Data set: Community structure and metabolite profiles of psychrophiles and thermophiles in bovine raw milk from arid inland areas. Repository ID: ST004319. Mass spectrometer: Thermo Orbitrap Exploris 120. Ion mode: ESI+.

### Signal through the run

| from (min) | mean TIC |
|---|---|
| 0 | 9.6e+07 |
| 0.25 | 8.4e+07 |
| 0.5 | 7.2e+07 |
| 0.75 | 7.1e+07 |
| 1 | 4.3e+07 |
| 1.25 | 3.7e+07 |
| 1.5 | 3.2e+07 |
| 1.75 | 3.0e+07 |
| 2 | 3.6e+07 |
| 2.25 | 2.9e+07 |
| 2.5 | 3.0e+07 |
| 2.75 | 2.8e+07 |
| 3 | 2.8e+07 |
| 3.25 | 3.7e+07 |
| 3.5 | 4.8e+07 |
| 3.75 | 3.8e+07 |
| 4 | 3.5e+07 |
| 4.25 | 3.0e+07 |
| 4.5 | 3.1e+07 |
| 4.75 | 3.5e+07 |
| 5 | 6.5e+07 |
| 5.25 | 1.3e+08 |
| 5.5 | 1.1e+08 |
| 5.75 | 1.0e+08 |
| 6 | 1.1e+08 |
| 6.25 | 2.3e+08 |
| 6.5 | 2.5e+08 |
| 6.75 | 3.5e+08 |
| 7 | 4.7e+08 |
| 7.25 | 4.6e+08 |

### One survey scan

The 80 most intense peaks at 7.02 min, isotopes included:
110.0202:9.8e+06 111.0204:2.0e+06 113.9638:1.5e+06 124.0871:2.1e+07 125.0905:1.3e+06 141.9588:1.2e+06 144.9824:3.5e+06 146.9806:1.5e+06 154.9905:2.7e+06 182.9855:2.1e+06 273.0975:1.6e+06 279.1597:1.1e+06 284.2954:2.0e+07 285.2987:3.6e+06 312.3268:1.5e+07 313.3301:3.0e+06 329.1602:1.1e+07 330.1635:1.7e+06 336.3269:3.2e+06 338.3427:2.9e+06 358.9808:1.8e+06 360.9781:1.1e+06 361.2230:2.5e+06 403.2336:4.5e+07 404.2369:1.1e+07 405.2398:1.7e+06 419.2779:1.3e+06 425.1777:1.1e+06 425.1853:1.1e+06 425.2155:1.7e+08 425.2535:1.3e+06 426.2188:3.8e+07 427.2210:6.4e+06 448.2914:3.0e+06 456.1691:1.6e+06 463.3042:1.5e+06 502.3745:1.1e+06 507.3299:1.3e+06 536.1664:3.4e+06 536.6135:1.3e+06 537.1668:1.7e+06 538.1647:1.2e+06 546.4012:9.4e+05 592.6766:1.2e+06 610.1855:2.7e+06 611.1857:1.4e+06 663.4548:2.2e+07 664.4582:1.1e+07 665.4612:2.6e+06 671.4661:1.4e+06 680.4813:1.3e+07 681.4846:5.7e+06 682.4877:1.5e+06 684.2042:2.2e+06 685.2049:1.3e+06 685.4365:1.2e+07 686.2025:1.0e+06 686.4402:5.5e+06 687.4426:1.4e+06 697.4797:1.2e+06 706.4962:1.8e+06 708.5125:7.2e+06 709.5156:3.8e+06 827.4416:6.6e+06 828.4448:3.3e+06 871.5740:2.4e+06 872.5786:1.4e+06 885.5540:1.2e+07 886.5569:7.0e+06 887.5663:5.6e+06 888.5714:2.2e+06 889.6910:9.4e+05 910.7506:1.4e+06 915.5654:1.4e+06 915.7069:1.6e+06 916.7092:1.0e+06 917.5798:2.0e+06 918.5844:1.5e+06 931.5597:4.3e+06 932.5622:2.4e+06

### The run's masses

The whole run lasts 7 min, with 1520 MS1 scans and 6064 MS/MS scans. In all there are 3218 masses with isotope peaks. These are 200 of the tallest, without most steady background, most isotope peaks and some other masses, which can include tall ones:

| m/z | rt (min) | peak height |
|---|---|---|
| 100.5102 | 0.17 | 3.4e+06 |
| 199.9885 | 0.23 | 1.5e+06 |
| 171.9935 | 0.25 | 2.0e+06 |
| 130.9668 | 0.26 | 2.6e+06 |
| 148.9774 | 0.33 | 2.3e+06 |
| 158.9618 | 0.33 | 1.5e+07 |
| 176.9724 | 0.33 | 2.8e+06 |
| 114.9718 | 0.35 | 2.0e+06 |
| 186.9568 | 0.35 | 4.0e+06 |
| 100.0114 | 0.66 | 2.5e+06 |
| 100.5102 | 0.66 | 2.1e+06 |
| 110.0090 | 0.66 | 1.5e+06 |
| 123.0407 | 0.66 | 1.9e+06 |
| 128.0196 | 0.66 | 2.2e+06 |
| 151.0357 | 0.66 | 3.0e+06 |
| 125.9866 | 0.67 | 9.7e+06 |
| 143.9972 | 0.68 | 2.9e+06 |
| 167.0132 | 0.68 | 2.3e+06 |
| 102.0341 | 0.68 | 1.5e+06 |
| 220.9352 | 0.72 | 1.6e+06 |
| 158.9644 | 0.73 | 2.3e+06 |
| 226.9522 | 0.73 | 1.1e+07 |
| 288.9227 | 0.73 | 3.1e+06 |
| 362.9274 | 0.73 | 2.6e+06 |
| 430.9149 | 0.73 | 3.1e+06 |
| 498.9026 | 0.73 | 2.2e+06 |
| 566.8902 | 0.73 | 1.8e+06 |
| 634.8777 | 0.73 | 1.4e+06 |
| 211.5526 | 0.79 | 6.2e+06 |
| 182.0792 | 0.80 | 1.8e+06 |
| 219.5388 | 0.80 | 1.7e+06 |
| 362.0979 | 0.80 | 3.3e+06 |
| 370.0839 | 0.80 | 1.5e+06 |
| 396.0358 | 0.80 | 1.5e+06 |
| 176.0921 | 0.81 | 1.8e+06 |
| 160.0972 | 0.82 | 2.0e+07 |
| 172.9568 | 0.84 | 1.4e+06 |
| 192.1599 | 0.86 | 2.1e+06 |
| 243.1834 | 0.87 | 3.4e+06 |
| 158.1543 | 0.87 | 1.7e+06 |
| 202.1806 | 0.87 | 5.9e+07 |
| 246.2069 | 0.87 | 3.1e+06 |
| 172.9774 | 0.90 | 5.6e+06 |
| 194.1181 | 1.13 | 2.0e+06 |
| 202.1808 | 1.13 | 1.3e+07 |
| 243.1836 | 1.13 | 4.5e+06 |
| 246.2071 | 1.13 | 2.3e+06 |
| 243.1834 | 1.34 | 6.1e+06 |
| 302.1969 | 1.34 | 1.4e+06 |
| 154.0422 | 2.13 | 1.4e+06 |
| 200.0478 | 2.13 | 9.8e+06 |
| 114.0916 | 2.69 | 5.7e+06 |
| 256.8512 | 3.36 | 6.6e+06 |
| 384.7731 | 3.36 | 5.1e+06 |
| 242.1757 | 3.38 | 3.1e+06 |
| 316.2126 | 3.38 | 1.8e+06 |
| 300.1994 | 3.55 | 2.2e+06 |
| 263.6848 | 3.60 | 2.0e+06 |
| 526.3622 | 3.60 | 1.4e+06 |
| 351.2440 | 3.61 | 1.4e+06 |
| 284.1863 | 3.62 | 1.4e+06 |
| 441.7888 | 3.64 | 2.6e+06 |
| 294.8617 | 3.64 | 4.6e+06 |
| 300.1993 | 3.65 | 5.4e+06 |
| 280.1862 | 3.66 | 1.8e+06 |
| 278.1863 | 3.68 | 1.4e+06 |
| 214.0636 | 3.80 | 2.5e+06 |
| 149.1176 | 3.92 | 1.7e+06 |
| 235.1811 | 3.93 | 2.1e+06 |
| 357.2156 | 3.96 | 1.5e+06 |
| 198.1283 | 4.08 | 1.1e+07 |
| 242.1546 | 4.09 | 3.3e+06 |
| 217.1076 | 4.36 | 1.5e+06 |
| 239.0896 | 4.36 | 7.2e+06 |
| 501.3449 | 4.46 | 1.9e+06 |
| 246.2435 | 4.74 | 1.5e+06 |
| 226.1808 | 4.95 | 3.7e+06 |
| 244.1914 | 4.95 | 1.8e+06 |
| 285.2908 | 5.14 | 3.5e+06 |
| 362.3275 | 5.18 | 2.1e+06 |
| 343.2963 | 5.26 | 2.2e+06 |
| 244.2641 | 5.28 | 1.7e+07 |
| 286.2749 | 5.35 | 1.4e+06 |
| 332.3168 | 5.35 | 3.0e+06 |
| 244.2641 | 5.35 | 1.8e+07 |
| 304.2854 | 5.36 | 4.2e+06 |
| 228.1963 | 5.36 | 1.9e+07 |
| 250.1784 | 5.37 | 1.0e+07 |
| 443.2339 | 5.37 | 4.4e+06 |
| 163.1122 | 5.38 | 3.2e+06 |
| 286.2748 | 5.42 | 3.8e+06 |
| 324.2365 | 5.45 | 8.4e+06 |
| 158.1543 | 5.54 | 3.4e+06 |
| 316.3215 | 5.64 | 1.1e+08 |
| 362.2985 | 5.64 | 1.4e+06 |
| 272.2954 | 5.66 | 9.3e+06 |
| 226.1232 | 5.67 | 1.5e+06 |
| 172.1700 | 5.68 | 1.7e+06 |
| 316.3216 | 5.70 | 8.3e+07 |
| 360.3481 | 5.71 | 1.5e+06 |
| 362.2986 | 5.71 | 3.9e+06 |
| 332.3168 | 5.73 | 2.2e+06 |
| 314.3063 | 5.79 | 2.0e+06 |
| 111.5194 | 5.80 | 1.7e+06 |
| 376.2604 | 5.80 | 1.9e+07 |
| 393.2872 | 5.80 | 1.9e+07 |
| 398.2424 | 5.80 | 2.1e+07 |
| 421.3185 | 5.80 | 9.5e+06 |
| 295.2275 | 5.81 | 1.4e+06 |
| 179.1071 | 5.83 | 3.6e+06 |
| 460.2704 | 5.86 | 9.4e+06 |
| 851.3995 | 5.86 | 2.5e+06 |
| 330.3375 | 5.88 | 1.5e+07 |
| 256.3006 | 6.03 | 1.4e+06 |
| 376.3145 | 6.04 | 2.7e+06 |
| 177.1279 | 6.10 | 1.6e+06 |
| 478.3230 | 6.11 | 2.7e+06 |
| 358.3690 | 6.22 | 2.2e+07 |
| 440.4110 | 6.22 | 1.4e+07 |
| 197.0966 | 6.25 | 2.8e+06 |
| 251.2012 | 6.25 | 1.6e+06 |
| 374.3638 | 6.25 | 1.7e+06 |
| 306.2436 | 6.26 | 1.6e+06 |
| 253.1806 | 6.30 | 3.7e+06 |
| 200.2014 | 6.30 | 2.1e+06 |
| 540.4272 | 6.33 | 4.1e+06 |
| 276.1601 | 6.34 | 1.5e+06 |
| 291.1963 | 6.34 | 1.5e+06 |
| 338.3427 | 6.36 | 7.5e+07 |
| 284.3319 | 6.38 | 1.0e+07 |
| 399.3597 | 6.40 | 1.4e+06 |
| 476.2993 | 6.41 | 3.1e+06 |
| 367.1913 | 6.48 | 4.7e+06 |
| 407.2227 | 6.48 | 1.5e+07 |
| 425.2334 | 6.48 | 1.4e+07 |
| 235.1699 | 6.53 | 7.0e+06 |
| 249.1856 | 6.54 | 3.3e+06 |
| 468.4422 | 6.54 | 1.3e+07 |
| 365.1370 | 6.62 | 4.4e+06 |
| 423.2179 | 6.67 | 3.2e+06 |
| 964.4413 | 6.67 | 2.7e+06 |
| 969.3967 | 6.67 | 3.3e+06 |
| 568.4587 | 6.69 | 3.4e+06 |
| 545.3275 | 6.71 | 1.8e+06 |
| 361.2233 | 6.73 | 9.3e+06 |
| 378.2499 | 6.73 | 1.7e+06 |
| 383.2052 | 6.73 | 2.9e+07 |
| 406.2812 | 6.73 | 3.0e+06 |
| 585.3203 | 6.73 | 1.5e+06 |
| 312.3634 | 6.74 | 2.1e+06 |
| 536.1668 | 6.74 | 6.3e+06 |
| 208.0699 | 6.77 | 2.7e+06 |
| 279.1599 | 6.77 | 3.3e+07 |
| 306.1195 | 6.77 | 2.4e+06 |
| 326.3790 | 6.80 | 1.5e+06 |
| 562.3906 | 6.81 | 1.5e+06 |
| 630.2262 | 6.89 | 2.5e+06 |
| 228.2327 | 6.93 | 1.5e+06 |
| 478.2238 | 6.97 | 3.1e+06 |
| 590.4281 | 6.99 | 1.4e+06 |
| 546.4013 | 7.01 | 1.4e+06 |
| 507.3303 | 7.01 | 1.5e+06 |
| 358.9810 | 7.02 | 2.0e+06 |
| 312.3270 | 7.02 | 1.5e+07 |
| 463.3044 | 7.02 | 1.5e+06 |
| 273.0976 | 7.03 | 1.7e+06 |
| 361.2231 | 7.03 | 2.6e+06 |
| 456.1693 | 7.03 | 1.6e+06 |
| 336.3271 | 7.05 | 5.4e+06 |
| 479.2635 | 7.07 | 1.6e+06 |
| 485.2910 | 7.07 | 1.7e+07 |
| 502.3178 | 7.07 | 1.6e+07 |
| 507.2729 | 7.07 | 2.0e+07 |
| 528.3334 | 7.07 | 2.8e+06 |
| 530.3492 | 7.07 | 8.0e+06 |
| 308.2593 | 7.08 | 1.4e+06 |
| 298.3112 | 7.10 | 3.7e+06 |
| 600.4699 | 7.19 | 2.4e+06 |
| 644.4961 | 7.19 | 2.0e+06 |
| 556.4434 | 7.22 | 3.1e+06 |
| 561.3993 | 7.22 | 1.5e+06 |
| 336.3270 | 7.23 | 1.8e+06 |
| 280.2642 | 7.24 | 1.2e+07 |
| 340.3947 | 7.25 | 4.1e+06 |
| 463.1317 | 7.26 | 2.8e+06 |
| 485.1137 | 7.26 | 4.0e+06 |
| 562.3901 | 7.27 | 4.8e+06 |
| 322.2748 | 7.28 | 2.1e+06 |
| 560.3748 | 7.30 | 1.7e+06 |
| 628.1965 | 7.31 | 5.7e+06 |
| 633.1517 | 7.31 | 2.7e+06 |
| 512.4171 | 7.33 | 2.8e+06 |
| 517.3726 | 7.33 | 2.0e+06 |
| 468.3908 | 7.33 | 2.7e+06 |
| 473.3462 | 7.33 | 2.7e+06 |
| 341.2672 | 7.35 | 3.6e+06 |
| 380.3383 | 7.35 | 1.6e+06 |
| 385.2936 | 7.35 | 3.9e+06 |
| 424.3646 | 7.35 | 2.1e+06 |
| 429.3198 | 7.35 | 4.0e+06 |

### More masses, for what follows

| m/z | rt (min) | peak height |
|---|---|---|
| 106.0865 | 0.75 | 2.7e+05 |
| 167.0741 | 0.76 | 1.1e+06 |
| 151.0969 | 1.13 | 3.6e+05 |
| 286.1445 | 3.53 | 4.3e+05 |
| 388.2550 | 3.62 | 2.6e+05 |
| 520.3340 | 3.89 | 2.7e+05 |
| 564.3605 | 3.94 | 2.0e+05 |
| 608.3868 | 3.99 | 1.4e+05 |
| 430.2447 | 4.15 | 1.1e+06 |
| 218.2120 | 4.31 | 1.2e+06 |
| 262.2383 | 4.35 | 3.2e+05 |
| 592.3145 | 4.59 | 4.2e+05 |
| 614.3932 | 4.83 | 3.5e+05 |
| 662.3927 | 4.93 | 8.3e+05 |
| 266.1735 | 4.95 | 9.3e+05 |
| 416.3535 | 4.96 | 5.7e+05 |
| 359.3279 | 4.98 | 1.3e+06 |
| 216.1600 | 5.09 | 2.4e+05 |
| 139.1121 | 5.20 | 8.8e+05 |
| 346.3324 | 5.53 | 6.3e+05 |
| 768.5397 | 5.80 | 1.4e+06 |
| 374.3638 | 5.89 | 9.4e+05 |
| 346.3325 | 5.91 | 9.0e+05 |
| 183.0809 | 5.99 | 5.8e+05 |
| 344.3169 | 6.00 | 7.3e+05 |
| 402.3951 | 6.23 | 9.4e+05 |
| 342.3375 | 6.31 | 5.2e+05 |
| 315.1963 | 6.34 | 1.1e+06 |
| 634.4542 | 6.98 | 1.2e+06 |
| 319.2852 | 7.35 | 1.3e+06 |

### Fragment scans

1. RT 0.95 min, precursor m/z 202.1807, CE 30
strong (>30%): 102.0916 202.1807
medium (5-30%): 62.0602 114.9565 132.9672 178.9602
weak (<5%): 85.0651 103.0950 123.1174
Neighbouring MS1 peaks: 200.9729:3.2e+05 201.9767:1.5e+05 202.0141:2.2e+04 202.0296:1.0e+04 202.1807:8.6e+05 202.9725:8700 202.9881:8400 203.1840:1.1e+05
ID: Tentative: 4-Hydroxy-1-(2-hydroxyethyl)-2,2,6,6-tetramethylpiperidine (C11H23NO2, [M+H]+), CC1(C)CC(O)CC(C)(C)N1CCO, or a close isomer.
Peaks:
202.1807 = C11H24NO2+ precursor
123.1174 = C9H15+
102.0916 = C5H12NO+ (loss of C6H12O)
85.0651 = C5H9O+ (loss of C6H15NO)
62.0602 = C2H8NO+ (loss of C9H16O)

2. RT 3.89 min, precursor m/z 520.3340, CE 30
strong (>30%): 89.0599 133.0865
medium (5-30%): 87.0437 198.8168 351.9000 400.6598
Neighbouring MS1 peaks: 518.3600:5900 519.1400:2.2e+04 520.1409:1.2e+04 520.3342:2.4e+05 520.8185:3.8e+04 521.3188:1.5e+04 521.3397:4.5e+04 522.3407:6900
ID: C22H46O12, seen as [M+NH4]+; assigned to undecaethylene glycol, OCCOCCOCCOCCOCCOCCOCCOCCOCCOCCOCCO. (p = 0.93). Likely class: Organooxygen compounds.
Structure candidates for C22H46O12 [M+NH4]+, most likely first:
undecaethylene glycol, OCCOCCOCCOCCOCCOCCOCCOCCOCCOCCOCCO 93%
not listed 7%
Peaks:
133.0865 = C6H13O3+ (*CCOCCOCCO)
89.0599 = C4H9O2+ (*CCOCCO)
87.0437 = C4H7O2+

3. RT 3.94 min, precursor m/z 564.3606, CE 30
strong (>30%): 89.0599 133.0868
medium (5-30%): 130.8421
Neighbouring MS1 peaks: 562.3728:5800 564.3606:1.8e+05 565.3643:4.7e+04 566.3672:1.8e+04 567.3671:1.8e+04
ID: Tentatively dodecaethylene glycol, OCCOCCOCCOCCOCCOCCOCCOCCOCCOCCOCCOCCO (C24H50O13, [M+NH4]+). (p = 0.64). Likely class: Organooxygen compounds.
Structure candidates for C24H50O13 [M+NH4]+, most likely first:
dodecaethylene glycol, OCCOCCOCCOCCOCCOCCOCCOCCOCCOCCOCCOCCO 64%
OCCOCCOCCOCCOCCOCCCCOCCOCCOCCOCCOCCOO 4%
not listed 32%
Peaks:
133.0868 = C6H13O3+
89.0599 = C4H9O2+

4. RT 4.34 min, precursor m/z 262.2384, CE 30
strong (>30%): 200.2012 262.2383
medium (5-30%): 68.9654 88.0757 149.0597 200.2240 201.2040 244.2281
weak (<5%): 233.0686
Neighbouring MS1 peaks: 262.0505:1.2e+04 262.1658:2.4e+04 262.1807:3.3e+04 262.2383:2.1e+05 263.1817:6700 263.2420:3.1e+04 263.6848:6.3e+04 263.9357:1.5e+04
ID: Tentatively 2-[2-(2-hydroxyethoxy)ethyl-octylamino]ethanol, CCCCCCCCN(CCO)CCOCCO (C14H31NO3, [M+H]+). (p = 0.57). Likely class: Organonitrogen compounds.
Structure candidates for C14H31NO3 [M+H]+, most likely first:
2-[2-(2-hydroxyethoxy)ethyl-octylamino]ethanol, CCCCCCCCN(CCO)CCOCCO 57%
not listed 43%
Peaks:
262.2383 = C14H32NO3+ precursor
244.2281 = C14H30NO2+ (loss of H2O)
200.2012 = C12H26NO+ (loss of C2H6O2)
88.0757 = C4H10NO+ (loss of C10H22O2)

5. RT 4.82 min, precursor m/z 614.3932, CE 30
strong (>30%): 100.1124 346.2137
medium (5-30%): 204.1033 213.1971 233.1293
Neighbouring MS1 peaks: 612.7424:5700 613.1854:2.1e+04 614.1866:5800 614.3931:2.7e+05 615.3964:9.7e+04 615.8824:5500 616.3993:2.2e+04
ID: [M+H]+ of C33H51N5O6; a weak lead is CCC(C)C1NC(=O)C2C(CCN2C(=O)C(NC(=O)C(CC(C)C)NC)C(C)CC)Oc2ccc(OC)c(c2)C=CNC1=O or something close to it. (p = 0.51). Likely class: Carboxylic acids and derivatives.
Peaks:
346.2137 = C19H28N3O3+
233.1293 = C13H17N2O2+
213.1971 = C12H25N2O+
204.1033 = C12H14NO2+
100.1124 = C6H14N+

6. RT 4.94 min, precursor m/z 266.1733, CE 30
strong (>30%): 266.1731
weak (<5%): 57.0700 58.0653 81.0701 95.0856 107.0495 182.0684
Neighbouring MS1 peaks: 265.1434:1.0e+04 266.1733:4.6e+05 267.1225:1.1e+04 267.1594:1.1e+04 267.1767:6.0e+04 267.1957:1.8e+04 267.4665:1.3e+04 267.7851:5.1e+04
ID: [M+Na]+ of C13H25NO3; a weak lead is N-Undecanoylglycine, CCCCCCCCCCC(=O)NCC(=O)O or something close to it. This ion alone may not settle the call. (p = 0.53).
Peaks:
266.1731 = C13H25NNaO3+ precursor
107.0495 = C7H7O+
95.0856 = C7H11+ (loss of C6H14NNaO3)
81.0701 = C6H9+ (loss of C7H16NNaO3)
58.0653 = C3H8N+
57.0700 = C4H9+

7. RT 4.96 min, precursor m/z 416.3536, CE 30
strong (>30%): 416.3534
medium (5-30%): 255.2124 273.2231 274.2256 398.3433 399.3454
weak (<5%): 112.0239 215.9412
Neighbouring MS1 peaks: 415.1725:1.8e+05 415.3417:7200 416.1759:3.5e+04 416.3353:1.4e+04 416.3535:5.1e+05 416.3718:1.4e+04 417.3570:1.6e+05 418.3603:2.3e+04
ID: [M+H]+ of C27H45NO2, probably Tomatidine, CC1CCC2(NC1)OC1CC3C4CCC5CC(O)CCC5(C)C4CCC3(C)C1C2C.

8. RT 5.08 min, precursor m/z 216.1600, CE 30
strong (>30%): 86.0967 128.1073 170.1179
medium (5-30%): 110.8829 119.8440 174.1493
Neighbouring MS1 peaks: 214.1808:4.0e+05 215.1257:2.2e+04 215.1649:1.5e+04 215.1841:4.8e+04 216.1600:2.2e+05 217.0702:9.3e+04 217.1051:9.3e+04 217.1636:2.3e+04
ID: C11H21NO3, seen as [M+H]+; assigned to Ethyl 3-(N-butylacetamido)propionate, CCCCN(CCC(=O)OCC)C(C)=O. (p = 0.96). Likely class: Carboxylic acids and derivatives.
Structure candidates for C11H21NO3 [M+H]+, most likely first:
Ethyl 3-(N-butylacetamido)propionate, CCCCN(CCC(=O)OCC)C(C)=O 96%
not listed 4%
Peaks:
174.1493 = C9H20NO2+ (loss of C2H2O)
170.1179 = C9H16NO2+ (loss of C2H6O)
128.1073 = C7H14NO+ (*CN(CCCC)C(C)=O)
86.0967 = C5H12N+ (loss of C6H10O3)

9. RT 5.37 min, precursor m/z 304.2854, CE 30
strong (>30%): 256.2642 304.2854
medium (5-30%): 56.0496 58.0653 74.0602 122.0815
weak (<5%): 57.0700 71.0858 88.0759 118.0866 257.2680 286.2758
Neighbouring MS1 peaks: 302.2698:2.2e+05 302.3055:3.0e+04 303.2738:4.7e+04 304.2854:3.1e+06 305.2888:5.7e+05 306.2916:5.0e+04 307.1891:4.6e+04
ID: [M+H]+ of C17H37NO3; a weak lead is N,N-bis(2-hydroxyethyl)tridecan-1-amine oxide, CCCCCCCCCCCCC[N+]([O-])(CCO)CCO or something close to it. (p = 0.55). Likely class: Organonitrogen compounds.
Peaks:
304.2854 = C17H38NO3+ precursor
256.2642 = C16H34NO+ (loss of CH4O2)
122.0815 = C4H12NO3+ (loss of C13H26)
118.0866 = C5H12NO2+ (loss of C12H26O)
88.0759 = C4H10NO+
74.0602 = C3H8NO+
71.0858 = C5H11+
58.0653 = C3H8N+
57.0700 = C4H9+
56.0496 = C3H6N+

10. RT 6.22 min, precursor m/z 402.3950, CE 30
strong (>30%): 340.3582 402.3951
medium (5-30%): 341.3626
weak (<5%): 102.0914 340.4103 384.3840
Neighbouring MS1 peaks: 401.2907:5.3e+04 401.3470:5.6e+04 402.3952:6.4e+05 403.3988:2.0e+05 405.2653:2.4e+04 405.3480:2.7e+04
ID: [M+H]+ of C24H51NO3; a weak lead is 2-[2-(2-hydroxyethoxy)ethyl-octadecylamino]ethanol, CCCCCCCCCCCCCCCCCCN(CCO)CCOCCO or something close to it. (p = 0.69).
Peaks:
402.3951 = C24H52NO3+ precursor
384.3840 = C24H50NO2+ (loss of H2O)
340.3582 = C22H46NO+ (loss of C2H6O2)
102.0914 = C5H12NO+

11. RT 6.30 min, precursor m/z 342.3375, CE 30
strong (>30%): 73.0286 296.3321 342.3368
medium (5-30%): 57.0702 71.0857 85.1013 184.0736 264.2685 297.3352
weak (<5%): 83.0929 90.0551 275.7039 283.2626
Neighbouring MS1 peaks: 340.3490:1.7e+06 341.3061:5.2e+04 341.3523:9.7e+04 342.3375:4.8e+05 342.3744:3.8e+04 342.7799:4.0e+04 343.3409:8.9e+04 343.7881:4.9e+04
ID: [M+H]+ of C21H43NO2; a weak lead is 2-(octadecylamino)propanoic acid, CCCCCCCCCCCCCCCCCCNC(C)C(=O)O or something close to it. (p = 0.65).
Peaks:
342.3368 = C21H44NO2+ precursor
296.3321 = C20H42N+ (loss of CH2O2)
264.2685 = C18H34N+
90.0551 = C3H8NO2+
85.1013 = C6H13+
73.0286 = C3H5O2+
71.0857 = C5H11+
57.0702 = C4H9+

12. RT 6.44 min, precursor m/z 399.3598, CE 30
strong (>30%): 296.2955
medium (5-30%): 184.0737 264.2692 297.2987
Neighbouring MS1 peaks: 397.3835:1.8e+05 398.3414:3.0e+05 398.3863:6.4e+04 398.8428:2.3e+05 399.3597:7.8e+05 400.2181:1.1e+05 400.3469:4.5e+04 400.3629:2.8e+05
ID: Likely pendecamaine, CCCCCCCCCCCCCCCC(=O)NCCC[N+](C)(C)CC(=O)[O-] or a close isomer (C23H46N2O3, [M+H]+). (p = 0.81).
Peaks:
296.2955 = C19H38NO+ (loss of C4H9NO2)
264.2692 = C18H34N+ (loss of C5H13NO3)

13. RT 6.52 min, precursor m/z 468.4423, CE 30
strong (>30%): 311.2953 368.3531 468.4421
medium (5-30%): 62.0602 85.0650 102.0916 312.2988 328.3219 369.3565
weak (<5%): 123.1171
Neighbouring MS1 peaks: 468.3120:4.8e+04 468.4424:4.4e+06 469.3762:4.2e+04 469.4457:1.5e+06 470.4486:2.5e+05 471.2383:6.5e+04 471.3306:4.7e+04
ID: Likely CCCCCCCCCCCCCCCCCC(=O)OCCN1C(C)(C)CC(O)CC1(C)C or a close isomer (C29H57NO3, [M+H]+). (p = 0.71). Likely class: Fatty Acyls.
Peaks:
468.4421 = C29H58NO3+ precursor
368.3531 = C23H46NO2+ (loss of C6H12O)
328.3219 = C20H42NO2+ (loss of C9H16O)
311.2953 = C20H39O2+ (loss of C9H19NO)
123.1171 = C9H15+
102.0916 = C5H12NO+
85.0650 = C5H9O+
62.0602 = C2H8NO+

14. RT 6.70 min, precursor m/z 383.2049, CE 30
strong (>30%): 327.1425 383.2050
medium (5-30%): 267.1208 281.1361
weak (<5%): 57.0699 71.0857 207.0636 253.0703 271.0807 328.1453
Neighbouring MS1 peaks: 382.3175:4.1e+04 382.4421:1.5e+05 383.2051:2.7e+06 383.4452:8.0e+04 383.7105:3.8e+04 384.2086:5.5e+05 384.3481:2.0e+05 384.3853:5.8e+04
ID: [M+Na]+ of C18H32O7, probably Tributyl citrate, CCCCOC(=O)CC(O)(CC(=O)OCCCC)C(=O)OCCCC. (p = 0.87).
Structure candidates for C18H32O7 [M+Na]+, most likely first:
Tributyl citrate, CCCCOC(=O)CC(O)(CC(=O)OCCCC)C(=O)OCCCC 87%
tris(2-methylpropyl) 2-hydroxypropane-1,2,3-tricarboxylate, CC(C)COC(=O)CC(O)(CC(=O)OCC(C)C)C(=O)OCC(C)C 6%
not listed 7%
Peaks:
383.2050 = C18H32NaO7+ precursor
327.1425 = C14H24NaO7+ (loss of C4H8)
281.1361 = C13H22NaO5+ (loss of C5H10O2)
267.1208 = C12H20NaO5+ (loss of C6H12O2)
207.0636 = C9H12NaO4+ (loss of C9H20O3)
71.0857 = C5H11+
57.0699 = C4H9+ (*CCCC)

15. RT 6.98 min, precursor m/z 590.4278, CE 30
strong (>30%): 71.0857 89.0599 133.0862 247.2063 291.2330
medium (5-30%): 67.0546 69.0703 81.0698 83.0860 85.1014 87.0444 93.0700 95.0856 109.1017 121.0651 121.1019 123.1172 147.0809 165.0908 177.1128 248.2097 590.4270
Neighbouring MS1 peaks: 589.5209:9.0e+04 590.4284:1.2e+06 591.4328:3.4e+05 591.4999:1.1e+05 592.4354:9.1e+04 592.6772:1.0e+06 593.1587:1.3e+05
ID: [M+NH4]+ of C31H56O9; a weak lead is CCCCCCCCCc1ccc(OCCOCCOCCOCCOCCOCCOCCOCCO)cc1 or something close to it. (p = 0.52). Likely class: Phenol ethers.
Structure candidates for C31H56O9 [M+NH4]+, most likely first:
CCCCCCCCCc1ccc(OCCOCCOCCOCCOCCOCCOCCOCCO)cc1 42%
CCCCCCC(C)(C)c1ccc(OCCOCCOCCOCCOCCOCCOCCOCCO)cc1 7%
CCC(C)CCC(CC)c1ccc(OCCOCCOCCOCCOCCOCCOCCOCCO)cc1 3%
not listed 48%
Peaks:
590.4270 = C31H60NO9+ precursor
291.2330 = C19H31O2+
247.2063 = C17H27O+
165.0908 = C10H13O2+
147.0809 = C10H11O+
123.1172 = C9H15+
121.1019 = C9H13+
121.0651 = C8H9O+
109.1017 = C8H13+
95.0856 = C7H11+
93.0700 = C7H9+
87.0444 = C4H7O2+
85.1014 = C6H13+
83.0860 = C6H11+
81.0698 = C6H9+
71.0857 = C5H11+
69.0703 = C5H9+
67.0546 = C5H7+

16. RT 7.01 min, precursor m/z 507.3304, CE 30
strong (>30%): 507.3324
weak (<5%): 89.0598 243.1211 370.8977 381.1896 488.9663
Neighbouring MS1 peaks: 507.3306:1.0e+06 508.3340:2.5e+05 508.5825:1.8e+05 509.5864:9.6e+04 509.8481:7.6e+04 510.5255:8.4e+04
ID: [M+Na]+ of C27H48O7; a weak lead is CCCCCCCCCc1ccc(OCCOCCOCCOCCOCCOCCO)cc1 or something close to it. (p = 0.50). Likely class: Benzene and substituted derivatives. This ion alone may not settle the call.
Peaks:
507.3324 = C27H48NaO7+ precursor
381.1896 = C18H30NaO7+ (loss of C9H18)
243.1211 = C10H20NaO5+

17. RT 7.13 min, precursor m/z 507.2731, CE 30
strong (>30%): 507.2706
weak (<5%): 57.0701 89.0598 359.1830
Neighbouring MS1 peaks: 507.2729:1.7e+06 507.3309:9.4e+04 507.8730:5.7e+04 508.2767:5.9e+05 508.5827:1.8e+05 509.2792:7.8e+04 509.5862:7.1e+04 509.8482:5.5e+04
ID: Likely CCCc1ccc(C2OC(C(O)CO)C3OC(c4ccc(CCC)cc4)OC(CCC)C3O2)cc1 or a close isomer (C29H40O6, [M+Na]+). This ion alone may not settle the call. (p = 0.84).
Peaks:
507.2706 = C29H40NaO6+ precursor
359.1830 = C19H28NaO5+ (loss of C10H12O)
57.0701 = C4H9+

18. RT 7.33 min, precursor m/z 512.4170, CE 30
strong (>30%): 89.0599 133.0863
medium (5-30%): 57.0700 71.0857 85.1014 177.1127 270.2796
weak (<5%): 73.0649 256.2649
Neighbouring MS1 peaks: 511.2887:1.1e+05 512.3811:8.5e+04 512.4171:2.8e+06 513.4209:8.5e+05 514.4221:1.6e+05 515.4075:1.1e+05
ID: [M+NH4]+ of C26H54O8; a weak lead is Dodecylheptaglycol, CCCCCCCCCCCCOCCOCCOCCOCCOCCOCCOCCO or something close to it. (p = 0.53). Likely class: Organooxygen compounds.
Peaks:
270.2796 = C17H36NO+
256.2649 = C16H34NO+
177.1127 = C8H17O4+
133.0863 = C6H13O3+
89.0599 = C4H9O2+
85.1014 = C6H13+
73.0649 = C4H9O+
71.0857 = C5H11+
57.0700 = C4H9+

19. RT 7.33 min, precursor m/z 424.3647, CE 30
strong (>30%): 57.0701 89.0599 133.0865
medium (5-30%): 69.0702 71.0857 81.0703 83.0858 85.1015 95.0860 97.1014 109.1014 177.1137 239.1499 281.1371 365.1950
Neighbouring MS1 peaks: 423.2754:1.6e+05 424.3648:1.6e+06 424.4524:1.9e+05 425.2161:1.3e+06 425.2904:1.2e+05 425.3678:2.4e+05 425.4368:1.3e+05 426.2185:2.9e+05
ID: [M+NH4]+ of C22H46O6; a weak lead is Laureth-5, CCCCCCCCCCCCOCCOCCOCCOCCOCCO or something close to it. (p = 0.66). Likely class: Organooxygen compounds.
Peaks:
239.1499 = C10H23O6+ (loss of C12H27N)
109.1014 = C8H13+
97.1014 = C7H13+
95.0860 = C7H11+
85.1015 = C6H13+
83.0858 = C6H11+
81.0703 = C6H9+
71.0857 = C5H11+
69.0702 = C5H9+
57.0701 = C4H9+

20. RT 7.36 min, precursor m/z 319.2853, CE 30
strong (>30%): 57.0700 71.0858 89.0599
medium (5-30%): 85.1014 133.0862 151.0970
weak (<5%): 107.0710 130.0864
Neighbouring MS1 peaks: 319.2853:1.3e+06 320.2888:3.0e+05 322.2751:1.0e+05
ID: [M+H]+ of Triethylene Glycol Monododecyl Ether (C18H38O4); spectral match. CCCCCCCCCCCCOCCOCCOCCO Chain isomers are possible.
Peaks:
151.0970 = C6H15O4+ (loss of C12H24)
107.0710 = C4H11O3+
85.1014 = C6H13+
71.0858 = C5H11+
57.0700 = C4H9+

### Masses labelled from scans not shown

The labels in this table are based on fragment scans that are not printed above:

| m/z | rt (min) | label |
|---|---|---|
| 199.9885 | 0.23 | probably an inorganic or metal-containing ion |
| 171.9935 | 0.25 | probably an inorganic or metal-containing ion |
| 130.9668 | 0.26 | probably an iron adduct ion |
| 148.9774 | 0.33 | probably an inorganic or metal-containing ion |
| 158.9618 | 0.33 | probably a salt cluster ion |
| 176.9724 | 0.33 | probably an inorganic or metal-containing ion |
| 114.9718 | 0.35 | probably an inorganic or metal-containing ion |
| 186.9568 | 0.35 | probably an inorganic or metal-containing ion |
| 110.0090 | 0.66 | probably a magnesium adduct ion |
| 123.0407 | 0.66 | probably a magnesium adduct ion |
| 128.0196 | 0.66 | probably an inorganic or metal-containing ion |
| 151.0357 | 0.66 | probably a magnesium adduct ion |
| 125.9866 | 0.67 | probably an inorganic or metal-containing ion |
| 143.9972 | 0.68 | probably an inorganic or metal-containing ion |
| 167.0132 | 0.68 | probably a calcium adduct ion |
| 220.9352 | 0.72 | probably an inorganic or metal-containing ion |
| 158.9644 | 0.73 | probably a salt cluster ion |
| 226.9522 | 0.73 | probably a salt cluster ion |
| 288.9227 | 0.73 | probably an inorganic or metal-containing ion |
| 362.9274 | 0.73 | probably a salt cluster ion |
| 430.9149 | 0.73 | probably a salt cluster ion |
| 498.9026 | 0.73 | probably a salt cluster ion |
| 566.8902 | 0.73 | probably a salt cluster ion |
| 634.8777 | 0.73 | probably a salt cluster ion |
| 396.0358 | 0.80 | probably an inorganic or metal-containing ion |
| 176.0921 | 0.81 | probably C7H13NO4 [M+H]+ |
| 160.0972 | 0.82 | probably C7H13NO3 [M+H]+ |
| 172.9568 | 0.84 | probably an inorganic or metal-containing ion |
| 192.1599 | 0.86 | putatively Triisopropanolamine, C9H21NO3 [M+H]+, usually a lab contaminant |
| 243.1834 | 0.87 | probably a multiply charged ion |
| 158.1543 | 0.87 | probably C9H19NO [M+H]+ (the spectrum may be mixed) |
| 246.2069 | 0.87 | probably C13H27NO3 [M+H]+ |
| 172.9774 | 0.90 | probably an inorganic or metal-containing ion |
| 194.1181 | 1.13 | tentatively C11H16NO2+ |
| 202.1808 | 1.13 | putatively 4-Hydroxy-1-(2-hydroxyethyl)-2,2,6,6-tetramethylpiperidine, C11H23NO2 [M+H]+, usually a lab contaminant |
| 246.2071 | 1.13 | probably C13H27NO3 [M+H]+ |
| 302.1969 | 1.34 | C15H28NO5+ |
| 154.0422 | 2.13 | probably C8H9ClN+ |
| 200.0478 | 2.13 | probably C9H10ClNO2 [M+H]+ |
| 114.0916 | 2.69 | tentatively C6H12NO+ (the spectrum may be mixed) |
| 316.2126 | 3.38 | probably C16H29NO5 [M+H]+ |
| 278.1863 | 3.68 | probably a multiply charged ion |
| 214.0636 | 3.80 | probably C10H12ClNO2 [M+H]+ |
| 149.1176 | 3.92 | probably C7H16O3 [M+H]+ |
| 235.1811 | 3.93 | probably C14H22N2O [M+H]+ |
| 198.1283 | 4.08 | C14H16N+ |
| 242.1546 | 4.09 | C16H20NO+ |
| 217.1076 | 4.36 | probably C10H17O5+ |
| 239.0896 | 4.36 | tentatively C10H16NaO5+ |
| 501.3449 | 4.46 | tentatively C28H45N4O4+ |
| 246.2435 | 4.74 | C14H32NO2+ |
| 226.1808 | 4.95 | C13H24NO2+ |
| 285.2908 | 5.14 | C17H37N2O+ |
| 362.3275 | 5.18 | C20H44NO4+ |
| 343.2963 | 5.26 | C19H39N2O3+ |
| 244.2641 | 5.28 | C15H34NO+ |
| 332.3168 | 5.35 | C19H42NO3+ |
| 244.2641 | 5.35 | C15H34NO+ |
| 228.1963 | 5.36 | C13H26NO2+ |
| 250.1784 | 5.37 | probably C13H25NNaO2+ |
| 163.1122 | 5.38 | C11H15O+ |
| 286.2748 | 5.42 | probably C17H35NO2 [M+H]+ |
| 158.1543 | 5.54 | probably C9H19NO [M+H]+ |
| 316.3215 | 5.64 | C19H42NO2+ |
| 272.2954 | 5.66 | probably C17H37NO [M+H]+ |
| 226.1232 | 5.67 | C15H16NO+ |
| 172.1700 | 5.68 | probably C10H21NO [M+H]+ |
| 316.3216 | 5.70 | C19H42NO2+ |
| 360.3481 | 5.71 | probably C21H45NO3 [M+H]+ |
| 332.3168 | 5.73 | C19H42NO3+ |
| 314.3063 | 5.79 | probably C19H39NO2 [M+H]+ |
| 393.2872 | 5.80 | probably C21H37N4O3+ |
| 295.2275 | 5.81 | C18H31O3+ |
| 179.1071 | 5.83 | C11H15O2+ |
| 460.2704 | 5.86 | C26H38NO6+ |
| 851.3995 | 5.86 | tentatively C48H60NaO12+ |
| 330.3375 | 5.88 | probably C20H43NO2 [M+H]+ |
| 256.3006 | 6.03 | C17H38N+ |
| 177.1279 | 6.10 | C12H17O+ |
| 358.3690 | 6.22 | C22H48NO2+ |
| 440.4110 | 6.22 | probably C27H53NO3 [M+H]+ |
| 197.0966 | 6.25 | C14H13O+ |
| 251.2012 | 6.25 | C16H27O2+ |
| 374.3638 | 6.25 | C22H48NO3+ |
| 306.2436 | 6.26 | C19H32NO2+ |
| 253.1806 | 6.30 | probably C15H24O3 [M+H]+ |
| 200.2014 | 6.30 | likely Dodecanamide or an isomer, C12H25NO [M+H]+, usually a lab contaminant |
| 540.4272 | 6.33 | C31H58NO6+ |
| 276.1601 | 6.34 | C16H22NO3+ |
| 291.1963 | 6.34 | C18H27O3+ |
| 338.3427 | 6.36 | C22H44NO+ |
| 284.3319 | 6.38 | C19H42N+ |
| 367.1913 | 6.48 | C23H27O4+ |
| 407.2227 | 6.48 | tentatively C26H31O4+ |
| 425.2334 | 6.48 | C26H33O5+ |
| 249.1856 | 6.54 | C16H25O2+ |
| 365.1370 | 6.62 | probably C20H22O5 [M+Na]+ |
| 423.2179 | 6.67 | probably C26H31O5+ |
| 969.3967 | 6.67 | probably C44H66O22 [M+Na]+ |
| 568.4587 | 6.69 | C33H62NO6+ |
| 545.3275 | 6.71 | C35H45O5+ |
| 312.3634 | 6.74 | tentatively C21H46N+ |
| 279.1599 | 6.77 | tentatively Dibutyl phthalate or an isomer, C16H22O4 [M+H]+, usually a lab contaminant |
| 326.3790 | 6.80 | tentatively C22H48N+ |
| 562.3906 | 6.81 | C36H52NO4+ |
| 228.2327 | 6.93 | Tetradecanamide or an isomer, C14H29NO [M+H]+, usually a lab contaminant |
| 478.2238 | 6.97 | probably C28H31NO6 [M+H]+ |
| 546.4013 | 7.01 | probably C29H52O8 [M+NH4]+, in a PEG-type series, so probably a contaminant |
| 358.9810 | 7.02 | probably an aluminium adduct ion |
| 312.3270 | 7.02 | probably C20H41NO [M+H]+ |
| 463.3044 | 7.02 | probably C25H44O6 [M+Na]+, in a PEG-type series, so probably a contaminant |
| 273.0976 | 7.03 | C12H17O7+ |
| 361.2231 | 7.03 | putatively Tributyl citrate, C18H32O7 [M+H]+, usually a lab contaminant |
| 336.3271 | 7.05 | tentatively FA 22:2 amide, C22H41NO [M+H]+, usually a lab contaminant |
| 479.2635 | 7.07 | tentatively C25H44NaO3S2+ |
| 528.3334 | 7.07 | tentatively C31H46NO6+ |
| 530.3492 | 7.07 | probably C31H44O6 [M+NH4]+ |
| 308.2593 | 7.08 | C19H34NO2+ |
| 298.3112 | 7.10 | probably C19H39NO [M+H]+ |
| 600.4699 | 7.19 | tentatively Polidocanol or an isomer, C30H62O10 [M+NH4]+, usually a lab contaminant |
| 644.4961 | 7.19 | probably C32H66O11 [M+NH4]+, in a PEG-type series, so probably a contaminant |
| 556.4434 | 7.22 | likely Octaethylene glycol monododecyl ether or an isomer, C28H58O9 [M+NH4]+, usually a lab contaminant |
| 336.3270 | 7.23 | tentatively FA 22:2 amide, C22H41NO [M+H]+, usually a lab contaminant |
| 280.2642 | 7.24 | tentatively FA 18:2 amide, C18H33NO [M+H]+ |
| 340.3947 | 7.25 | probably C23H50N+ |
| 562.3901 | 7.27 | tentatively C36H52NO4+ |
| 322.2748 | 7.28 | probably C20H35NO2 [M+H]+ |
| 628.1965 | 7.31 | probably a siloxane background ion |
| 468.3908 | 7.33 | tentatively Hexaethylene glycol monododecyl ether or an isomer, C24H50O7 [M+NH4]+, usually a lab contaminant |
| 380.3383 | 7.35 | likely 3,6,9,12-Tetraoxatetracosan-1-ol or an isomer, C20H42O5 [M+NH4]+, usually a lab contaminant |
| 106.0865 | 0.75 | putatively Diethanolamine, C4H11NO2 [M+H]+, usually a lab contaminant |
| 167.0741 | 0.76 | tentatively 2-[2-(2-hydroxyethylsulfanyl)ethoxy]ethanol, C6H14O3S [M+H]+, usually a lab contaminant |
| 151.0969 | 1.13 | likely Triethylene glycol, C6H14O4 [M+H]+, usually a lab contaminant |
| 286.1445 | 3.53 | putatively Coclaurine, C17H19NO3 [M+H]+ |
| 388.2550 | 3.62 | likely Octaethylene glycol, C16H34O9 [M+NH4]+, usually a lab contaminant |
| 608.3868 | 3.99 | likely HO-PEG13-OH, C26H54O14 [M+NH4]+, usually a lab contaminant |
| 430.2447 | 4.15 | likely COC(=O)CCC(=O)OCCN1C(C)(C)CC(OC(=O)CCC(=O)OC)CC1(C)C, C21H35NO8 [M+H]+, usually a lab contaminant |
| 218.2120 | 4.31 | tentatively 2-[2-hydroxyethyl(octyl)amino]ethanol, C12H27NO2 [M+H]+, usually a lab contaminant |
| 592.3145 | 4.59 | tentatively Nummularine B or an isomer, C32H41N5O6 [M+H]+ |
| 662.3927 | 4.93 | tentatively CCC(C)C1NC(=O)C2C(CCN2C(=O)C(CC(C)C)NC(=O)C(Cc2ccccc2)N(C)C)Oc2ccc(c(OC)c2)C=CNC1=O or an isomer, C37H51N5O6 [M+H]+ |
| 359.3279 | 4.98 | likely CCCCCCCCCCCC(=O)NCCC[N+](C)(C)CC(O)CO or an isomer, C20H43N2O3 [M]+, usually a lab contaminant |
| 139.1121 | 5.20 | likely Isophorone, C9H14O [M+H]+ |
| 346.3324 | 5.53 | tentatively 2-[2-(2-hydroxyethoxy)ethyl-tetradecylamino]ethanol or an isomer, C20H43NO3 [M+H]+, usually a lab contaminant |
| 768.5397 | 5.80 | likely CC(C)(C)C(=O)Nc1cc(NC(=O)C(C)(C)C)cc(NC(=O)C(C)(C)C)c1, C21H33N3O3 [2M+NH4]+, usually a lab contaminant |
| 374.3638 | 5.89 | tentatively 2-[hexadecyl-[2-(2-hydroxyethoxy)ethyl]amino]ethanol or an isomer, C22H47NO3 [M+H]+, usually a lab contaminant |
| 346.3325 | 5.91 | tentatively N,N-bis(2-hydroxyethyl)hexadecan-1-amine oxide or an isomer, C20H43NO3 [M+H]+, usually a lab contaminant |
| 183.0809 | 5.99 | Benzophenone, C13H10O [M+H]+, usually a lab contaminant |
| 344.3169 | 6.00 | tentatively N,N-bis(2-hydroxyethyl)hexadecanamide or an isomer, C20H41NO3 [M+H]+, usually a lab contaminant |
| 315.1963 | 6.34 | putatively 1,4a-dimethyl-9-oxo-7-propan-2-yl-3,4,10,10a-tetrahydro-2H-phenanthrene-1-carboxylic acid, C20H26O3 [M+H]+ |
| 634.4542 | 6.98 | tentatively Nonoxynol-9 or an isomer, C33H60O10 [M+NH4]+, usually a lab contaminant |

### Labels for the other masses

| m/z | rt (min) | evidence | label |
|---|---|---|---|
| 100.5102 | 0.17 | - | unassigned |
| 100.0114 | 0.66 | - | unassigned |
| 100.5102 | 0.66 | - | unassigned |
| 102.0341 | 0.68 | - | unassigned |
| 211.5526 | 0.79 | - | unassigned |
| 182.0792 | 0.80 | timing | probably [M+Na]+ of the molecule that gives 160.0972 (C7H13NO3) |
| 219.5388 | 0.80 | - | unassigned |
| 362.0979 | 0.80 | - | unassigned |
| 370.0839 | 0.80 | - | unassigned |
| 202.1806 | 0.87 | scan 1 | tentatively 4-Hydroxy-1-(2-hydroxyethyl)-2,2,6,6-tetramethylpiperidine or an isomer, C11H23NO2 [M+H]+, usually a lab contaminant |
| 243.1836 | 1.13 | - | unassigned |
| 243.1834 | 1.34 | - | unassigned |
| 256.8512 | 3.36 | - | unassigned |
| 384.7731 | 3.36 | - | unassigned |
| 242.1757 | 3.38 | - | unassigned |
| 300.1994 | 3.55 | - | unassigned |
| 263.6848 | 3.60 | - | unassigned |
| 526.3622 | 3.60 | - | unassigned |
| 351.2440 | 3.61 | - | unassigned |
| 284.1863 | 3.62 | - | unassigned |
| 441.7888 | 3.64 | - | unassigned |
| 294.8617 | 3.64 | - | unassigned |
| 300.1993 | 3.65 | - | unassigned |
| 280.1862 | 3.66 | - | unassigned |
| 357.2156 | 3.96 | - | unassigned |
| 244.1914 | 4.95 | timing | probably [M+H]+ of the molecule that gives 266.1735 (tentatively N-Undecanoylglycine or an isomer) |
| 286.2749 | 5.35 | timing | probably [M+H-H2O]+ of the molecule that gives 304.2854 (C17H37NO3), usually a lab contaminant |
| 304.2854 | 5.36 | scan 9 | tentatively N,N-bis(2-hydroxyethyl)tridecan-1-amine oxide or an isomer, C17H37NO3 [M+H]+, usually a lab contaminant |
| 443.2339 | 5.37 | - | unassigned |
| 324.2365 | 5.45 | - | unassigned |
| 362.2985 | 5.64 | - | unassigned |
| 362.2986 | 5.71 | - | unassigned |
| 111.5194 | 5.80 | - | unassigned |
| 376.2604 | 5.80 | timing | probably [M+H]+ of the molecule that gives 768.5397 (C21H33N3O3), usually a lab contaminant |
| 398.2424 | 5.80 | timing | probably [M+Na]+ of the molecule that gives 393.2872 (C21H33N3O3) |
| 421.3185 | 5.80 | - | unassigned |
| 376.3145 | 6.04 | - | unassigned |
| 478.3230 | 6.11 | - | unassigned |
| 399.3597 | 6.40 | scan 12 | likely pendecamaine or an isomer, C23H46N2O3 [M+H]+, usually a lab contaminant |
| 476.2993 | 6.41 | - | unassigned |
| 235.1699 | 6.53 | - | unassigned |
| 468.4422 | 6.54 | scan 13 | likely CCCCCCCCCCCCCCCCCC(=O)OCCN1C(C)(C)CC(O)CC1(C)C or an isomer, C29H57NO3 [M+H]+, usually a lab contaminant |
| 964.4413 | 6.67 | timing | probably [M+NH4]+ of the molecule that gives 969.3967 (C44H66O22) |
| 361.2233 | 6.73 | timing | probably [M+H]+ of the molecule that gives 383.2052 (likely Tributyl citrate), usually a lab contaminant |
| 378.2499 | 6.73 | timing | probably [M+NH4]+ of the molecule that gives 383.2052 (likely Tributyl citrate), usually a lab contaminant |
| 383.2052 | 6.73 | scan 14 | likely Tributyl citrate, C18H32O7 [M+Na]+, usually a lab contaminant |
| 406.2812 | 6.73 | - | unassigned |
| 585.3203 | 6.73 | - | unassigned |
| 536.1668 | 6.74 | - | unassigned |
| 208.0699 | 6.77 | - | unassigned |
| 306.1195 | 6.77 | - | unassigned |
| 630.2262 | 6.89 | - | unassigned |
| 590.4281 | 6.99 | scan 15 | tentatively CCCCCCCCCc1ccc(OCCOCCOCCOCCOCCOCCOCCOCCO)cc1 or an isomer, C31H56O9 [M+NH4]+, usually a lab contaminant |
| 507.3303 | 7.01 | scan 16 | tentatively CCCCCCCCCc1ccc(OCCOCCOCCOCCOCCOCCO)cc1 or an isomer, C27H48O7 [M+Na]+, usually a lab contaminant |
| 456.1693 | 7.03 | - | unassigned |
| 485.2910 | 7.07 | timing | probably [M+H]+ of the molecule that gives 507.2729 (C29H40O6) |
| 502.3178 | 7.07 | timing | probably [M+NH4]+ of the molecule that gives 507.2729 (C29H40O6) |
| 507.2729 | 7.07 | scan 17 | likely CCCc1ccc(C2OC(C(O)CO)C3OC(c4ccc(CCC)cc4)OC(CCC)C3O2)cc1 or an isomer, C29H40O6 [M+Na]+ |
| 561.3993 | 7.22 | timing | probably [M+Na]+ of the molecule that gives 556.4434 (likely Octaethylene glycol monododecyl ether or an isomer), usually a lab contaminant |
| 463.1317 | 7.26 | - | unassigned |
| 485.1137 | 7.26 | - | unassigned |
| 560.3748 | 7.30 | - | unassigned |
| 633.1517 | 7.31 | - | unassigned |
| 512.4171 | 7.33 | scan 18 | tentatively Dodecylheptaglycol or an isomer, C26H54O8 [M+NH4]+, usually a lab contaminant |
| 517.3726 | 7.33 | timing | probably [M+Na]+ of the molecule that gives 512.4171 (tentatively Dodecylheptaglycol or an isomer), usually a lab contaminant |
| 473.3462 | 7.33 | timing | probably [M+Na]+ of the molecule that gives 468.3908 (tentatively Hexaethylene glycol monododecyl ether or an isomer), usually a lab contaminant |
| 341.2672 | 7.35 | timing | probably [M+Na]+ of the molecule that gives 319.2852 (putatively Triethylene Glycol Monododecyl Ether or an isomer), usually a lab contaminant |
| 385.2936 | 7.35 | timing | probably [M+Na]+ of the molecule that gives 380.3383 (likely 3,6,9,12-Tetraoxatetracosan-1-ol or an isomer), usually a lab contaminant |
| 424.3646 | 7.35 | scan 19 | tentatively Laureth-5 or an isomer, C22H46O6 [M+NH4]+, usually a lab contaminant |
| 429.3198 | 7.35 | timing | probably [M+Na]+ of the molecule that gives 424.3646 (tentatively Laureth-5 or an isomer), usually a lab contaminant |
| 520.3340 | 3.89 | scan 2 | undecaethylene glycol, C22H46O12 [M+NH4]+, usually a lab contaminant |
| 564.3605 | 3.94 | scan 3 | tentatively dodecaethylene glycol, C24H50O13 [M+NH4]+, usually a lab contaminant |
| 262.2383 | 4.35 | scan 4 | tentatively 2-[2-(2-hydroxyethoxy)ethyl-octylamino]ethanol, C14H31NO3 [M+H]+, usually a lab contaminant |
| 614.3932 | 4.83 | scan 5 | tentatively CCC(C)C1NC(=O)C2C(CCN2C(=O)C(NC(=O)C(CC(C)C)NC)C(C)CC)Oc2ccc(OC)c(c2)C=CNC1=O or an isomer, C33H51N5O6 [M+H]+ |
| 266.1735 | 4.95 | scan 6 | tentatively N-Undecanoylglycine or an isomer, C13H25NO3 [M+Na]+ |
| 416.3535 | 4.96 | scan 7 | likely Tomatidine, C27H45NO2 [M+H]+ |
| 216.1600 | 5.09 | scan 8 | Ethyl 3-(N-butylacetamido)propionate, C11H21NO3 [M+H]+ |
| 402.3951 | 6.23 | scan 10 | tentatively 2-[2-(2-hydroxyethoxy)ethyl-octadecylamino]ethanol or an isomer, C24H51NO3 [M+H]+, usually a lab contaminant |
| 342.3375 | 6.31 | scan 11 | tentatively 2-(octadecylamino)propanoic acid or an isomer, C21H43NO2 [M+H]+ |
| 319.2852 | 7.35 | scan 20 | putatively Triethylene Glycol Monododecyl Ether or an isomer, C18H38O4 [M+H]+, usually a lab contaminant |

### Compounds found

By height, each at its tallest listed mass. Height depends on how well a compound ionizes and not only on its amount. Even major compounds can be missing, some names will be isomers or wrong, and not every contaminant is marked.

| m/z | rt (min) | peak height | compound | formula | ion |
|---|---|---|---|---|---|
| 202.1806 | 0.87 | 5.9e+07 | tentatively 4-Hydroxy-1-(2-hydroxyethyl)-2,2,6,6-tetramethylpiperidine or an isomer, usually a lab contaminant | C11H23NO2 | [M+H]+ |
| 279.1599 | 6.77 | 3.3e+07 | tentatively Dibutyl phthalate or an isomer, usually a lab contaminant | C16H22O4 | [M+H]+ |
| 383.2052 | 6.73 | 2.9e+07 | likely Tributyl citrate, usually a lab contaminant | C18H32O7 | [M+Na]+ |
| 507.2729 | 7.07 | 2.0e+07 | likely CCCc1ccc(C2OC(C(O)CO)C3OC(c4ccc(CCC)cc4)OC(CCC)C3O2)cc1 or an isomer | C29H40O6 | [M+Na]+ |
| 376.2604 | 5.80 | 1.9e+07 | likely CC(C)(C)C(=O)Nc1cc(NC(=O)C(C)(C)C)cc(NC(=O)C(C)(C)C)c1, usually a lab contaminant | C21H33N3O3 | probably [M+H]+ |
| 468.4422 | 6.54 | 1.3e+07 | likely CCCCCCCCCCCCCCCCCC(=O)OCCN1C(C)(C)CC(O)CC1(C)C or an isomer, usually a lab contaminant | C29H57NO3 | [M+H]+ |
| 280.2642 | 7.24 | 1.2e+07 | tentatively FA 18:2 amide | C18H33NO | [M+H]+ |
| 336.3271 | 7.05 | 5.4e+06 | tentatively FA 22:2 amide, usually a lab contaminant | C22H41NO | [M+H]+ |
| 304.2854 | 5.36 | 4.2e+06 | tentatively N,N-bis(2-hydroxyethyl)tridecan-1-amine oxide or an isomer, usually a lab contaminant | C17H37NO3 | [M+H]+ |
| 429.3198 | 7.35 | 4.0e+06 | tentatively Laureth-5 or an isomer, usually a lab contaminant | C22H46O6 | probably [M+Na]+ |
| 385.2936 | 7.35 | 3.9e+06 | likely 3,6,9,12-Tetraoxatetracosan-1-ol or an isomer, usually a lab contaminant | C20H42O5 | probably [M+Na]+ |
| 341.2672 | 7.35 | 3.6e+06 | putatively Triethylene Glycol Monododecyl Ether or an isomer, usually a lab contaminant | C18H38O4 | probably [M+Na]+ |
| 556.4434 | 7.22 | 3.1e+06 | likely Octaethylene glycol monododecyl ether or an isomer, usually a lab contaminant | C28H58O9 | [M+NH4]+ |
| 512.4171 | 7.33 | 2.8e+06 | tentatively Dodecylheptaglycol or an isomer, usually a lab contaminant | C26H54O8 | [M+NH4]+ |
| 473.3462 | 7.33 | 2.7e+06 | tentatively Hexaethylene glycol monododecyl ether or an isomer, usually a lab contaminant | C24H50O7 | probably [M+Na]+ |
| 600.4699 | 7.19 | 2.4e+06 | tentatively Polidocanol or an isomer, usually a lab contaminant | C30H62O10 | [M+NH4]+ |
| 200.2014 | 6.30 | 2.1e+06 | likely Dodecanamide or an isomer, usually a lab contaminant | C12H25NO | [M+H]+ |
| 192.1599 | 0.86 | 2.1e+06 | putatively Triisopropanolamine, usually a lab contaminant | C9H21NO3 | [M+H]+ |
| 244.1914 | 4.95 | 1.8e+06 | tentatively N-Undecanoylglycine or an isomer | C13H25NO3 | probably [M+H]+ |
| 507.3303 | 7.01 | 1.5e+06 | tentatively CCCCCCCCCc1ccc(OCCOCCOCCOCCOCCOCCO)cc1 or an isomer, usually a lab contaminant | C27H48O7 | [M+Na]+ |
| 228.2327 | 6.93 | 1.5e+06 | Tetradecanamide or an isomer, usually a lab contaminant | C14H29NO | [M+H]+ |
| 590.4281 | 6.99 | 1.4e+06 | tentatively CCCCCCCCCc1ccc(OCCOCCOCCOCCOCCOCCOCCOCCO)cc1 or an isomer, usually a lab contaminant | C31H56O9 | [M+NH4]+ |
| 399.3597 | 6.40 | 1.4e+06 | likely pendecamaine or an isomer, usually a lab contaminant | C23H46N2O3 | [M+H]+ |
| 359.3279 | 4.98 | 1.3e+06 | likely CCCCCCCCCCCC(=O)NCCC[N+](C)(C)CC(O)CO or an isomer, usually a lab contaminant | C20H43N2O3 | [M]+ |
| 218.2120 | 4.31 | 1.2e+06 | tentatively 2-[2-hydroxyethyl(octyl)amino]ethanol, usually a lab contaminant | C12H27NO2 | [M+H]+ |
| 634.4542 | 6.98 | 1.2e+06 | tentatively Nonoxynol-9 or an isomer, usually a lab contaminant | C33H60O10 | [M+NH4]+ |
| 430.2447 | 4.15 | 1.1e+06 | likely COC(=O)CCC(=O)OCCN1C(C)(C)CC(OC(=O)CCC(=O)OC)CC1(C)C, usually a lab contaminant | C21H35NO8 | [M+H]+ |
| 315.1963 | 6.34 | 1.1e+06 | putatively 1,4a-dimethyl-9-oxo-7-propan-2-yl-3,4,10,10a-tetrahydro-2H-phenanthrene-1-carboxylic acid | C20H26O3 | [M+H]+ |
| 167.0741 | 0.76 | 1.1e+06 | tentatively 2-[2-(2-hydroxyethylsulfanyl)ethoxy]ethanol, usually a lab contaminant | C6H14O3S | [M+H]+ |
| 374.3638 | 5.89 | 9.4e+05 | tentatively 2-[hexadecyl-[2-(2-hydroxyethoxy)ethyl]amino]ethanol or an isomer, usually a lab contaminant | C22H47NO3 | [M+H]+ |
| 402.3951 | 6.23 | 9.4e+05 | tentatively 2-[2-(2-hydroxyethoxy)ethyl-octadecylamino]ethanol or an isomer, usually a lab contaminant | C24H51NO3 | [M+H]+ |
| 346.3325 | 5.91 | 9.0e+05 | tentatively N,N-bis(2-hydroxyethyl)hexadecan-1-amine oxide or an isomer, usually a lab contaminant | C20H43NO3 | [M+H]+ |
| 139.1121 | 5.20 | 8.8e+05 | likely Isophorone | C9H14O | [M+H]+ |
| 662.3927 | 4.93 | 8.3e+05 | tentatively CCC(C)C1NC(=O)C2C(CCN2C(=O)C(CC(C)C)NC(=O)C(Cc2ccccc2)N(C)C)Oc2ccc(c(OC)c2)C=CNC1=O or an isomer | C37H51N5O6 | [M+H]+ |
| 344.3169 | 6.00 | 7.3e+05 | tentatively N,N-bis(2-hydroxyethyl)hexadecanamide or an isomer, usually a lab contaminant | C20H41NO3 | [M+H]+ |
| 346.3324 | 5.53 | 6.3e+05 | tentatively 2-[2-(2-hydroxyethoxy)ethyl-tetradecylamino]ethanol or an isomer, usually a lab contaminant | C20H43NO3 | [M+H]+ |
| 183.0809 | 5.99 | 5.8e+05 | Benzophenone, usually a lab contaminant | C13H10O | [M+H]+ |
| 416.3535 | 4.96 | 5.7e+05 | likely Tomatidine | C27H45NO2 | [M+H]+ |
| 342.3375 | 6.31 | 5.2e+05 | tentatively 2-(octadecylamino)propanoic acid or an isomer | C21H43NO2 | [M+H]+ |
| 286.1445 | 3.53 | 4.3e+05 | putatively Coclaurine | C17H19NO3 | [M+H]+ |
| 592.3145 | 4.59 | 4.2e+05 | tentatively Nummularine B or an isomer | C32H41N5O6 | [M+H]+ |
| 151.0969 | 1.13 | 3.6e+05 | likely Triethylene glycol, usually a lab contaminant | C6H14O4 | [M+H]+ |
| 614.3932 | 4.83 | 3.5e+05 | tentatively CCC(C)C1NC(=O)C2C(CCN2C(=O)C(NC(=O)C(CC(C)C)NC)C(C)CC)Oc2ccc(OC)c(c2)C=CNC1=O or an isomer | C33H51N5O6 | [M+H]+ |
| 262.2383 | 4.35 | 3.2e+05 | tentatively 2-[2-(2-hydroxyethoxy)ethyl-octylamino]ethanol, usually a lab contaminant | C14H31NO3 | [M+H]+ |
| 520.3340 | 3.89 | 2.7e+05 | undecaethylene glycol, usually a lab contaminant | C22H46O12 | [M+NH4]+ |
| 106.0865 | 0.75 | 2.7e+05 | putatively Diethanolamine, usually a lab contaminant | C4H11NO2 | [M+H]+ |
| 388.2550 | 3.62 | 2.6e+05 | likely Octaethylene glycol, usually a lab contaminant | C16H34O9 | [M+NH4]+ |
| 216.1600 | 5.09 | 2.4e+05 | Ethyl 3-(N-butylacetamido)propionate | C11H21NO3 | [M+H]+ |
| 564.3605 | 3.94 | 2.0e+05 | tentatively dodecaethylene glycol, usually a lab contaminant | C24H50O13 | [M+NH4]+ |
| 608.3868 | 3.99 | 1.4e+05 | likely HO-PEG13-OH, usually a lab contaminant | C26H54O14 | [M+NH4]+ |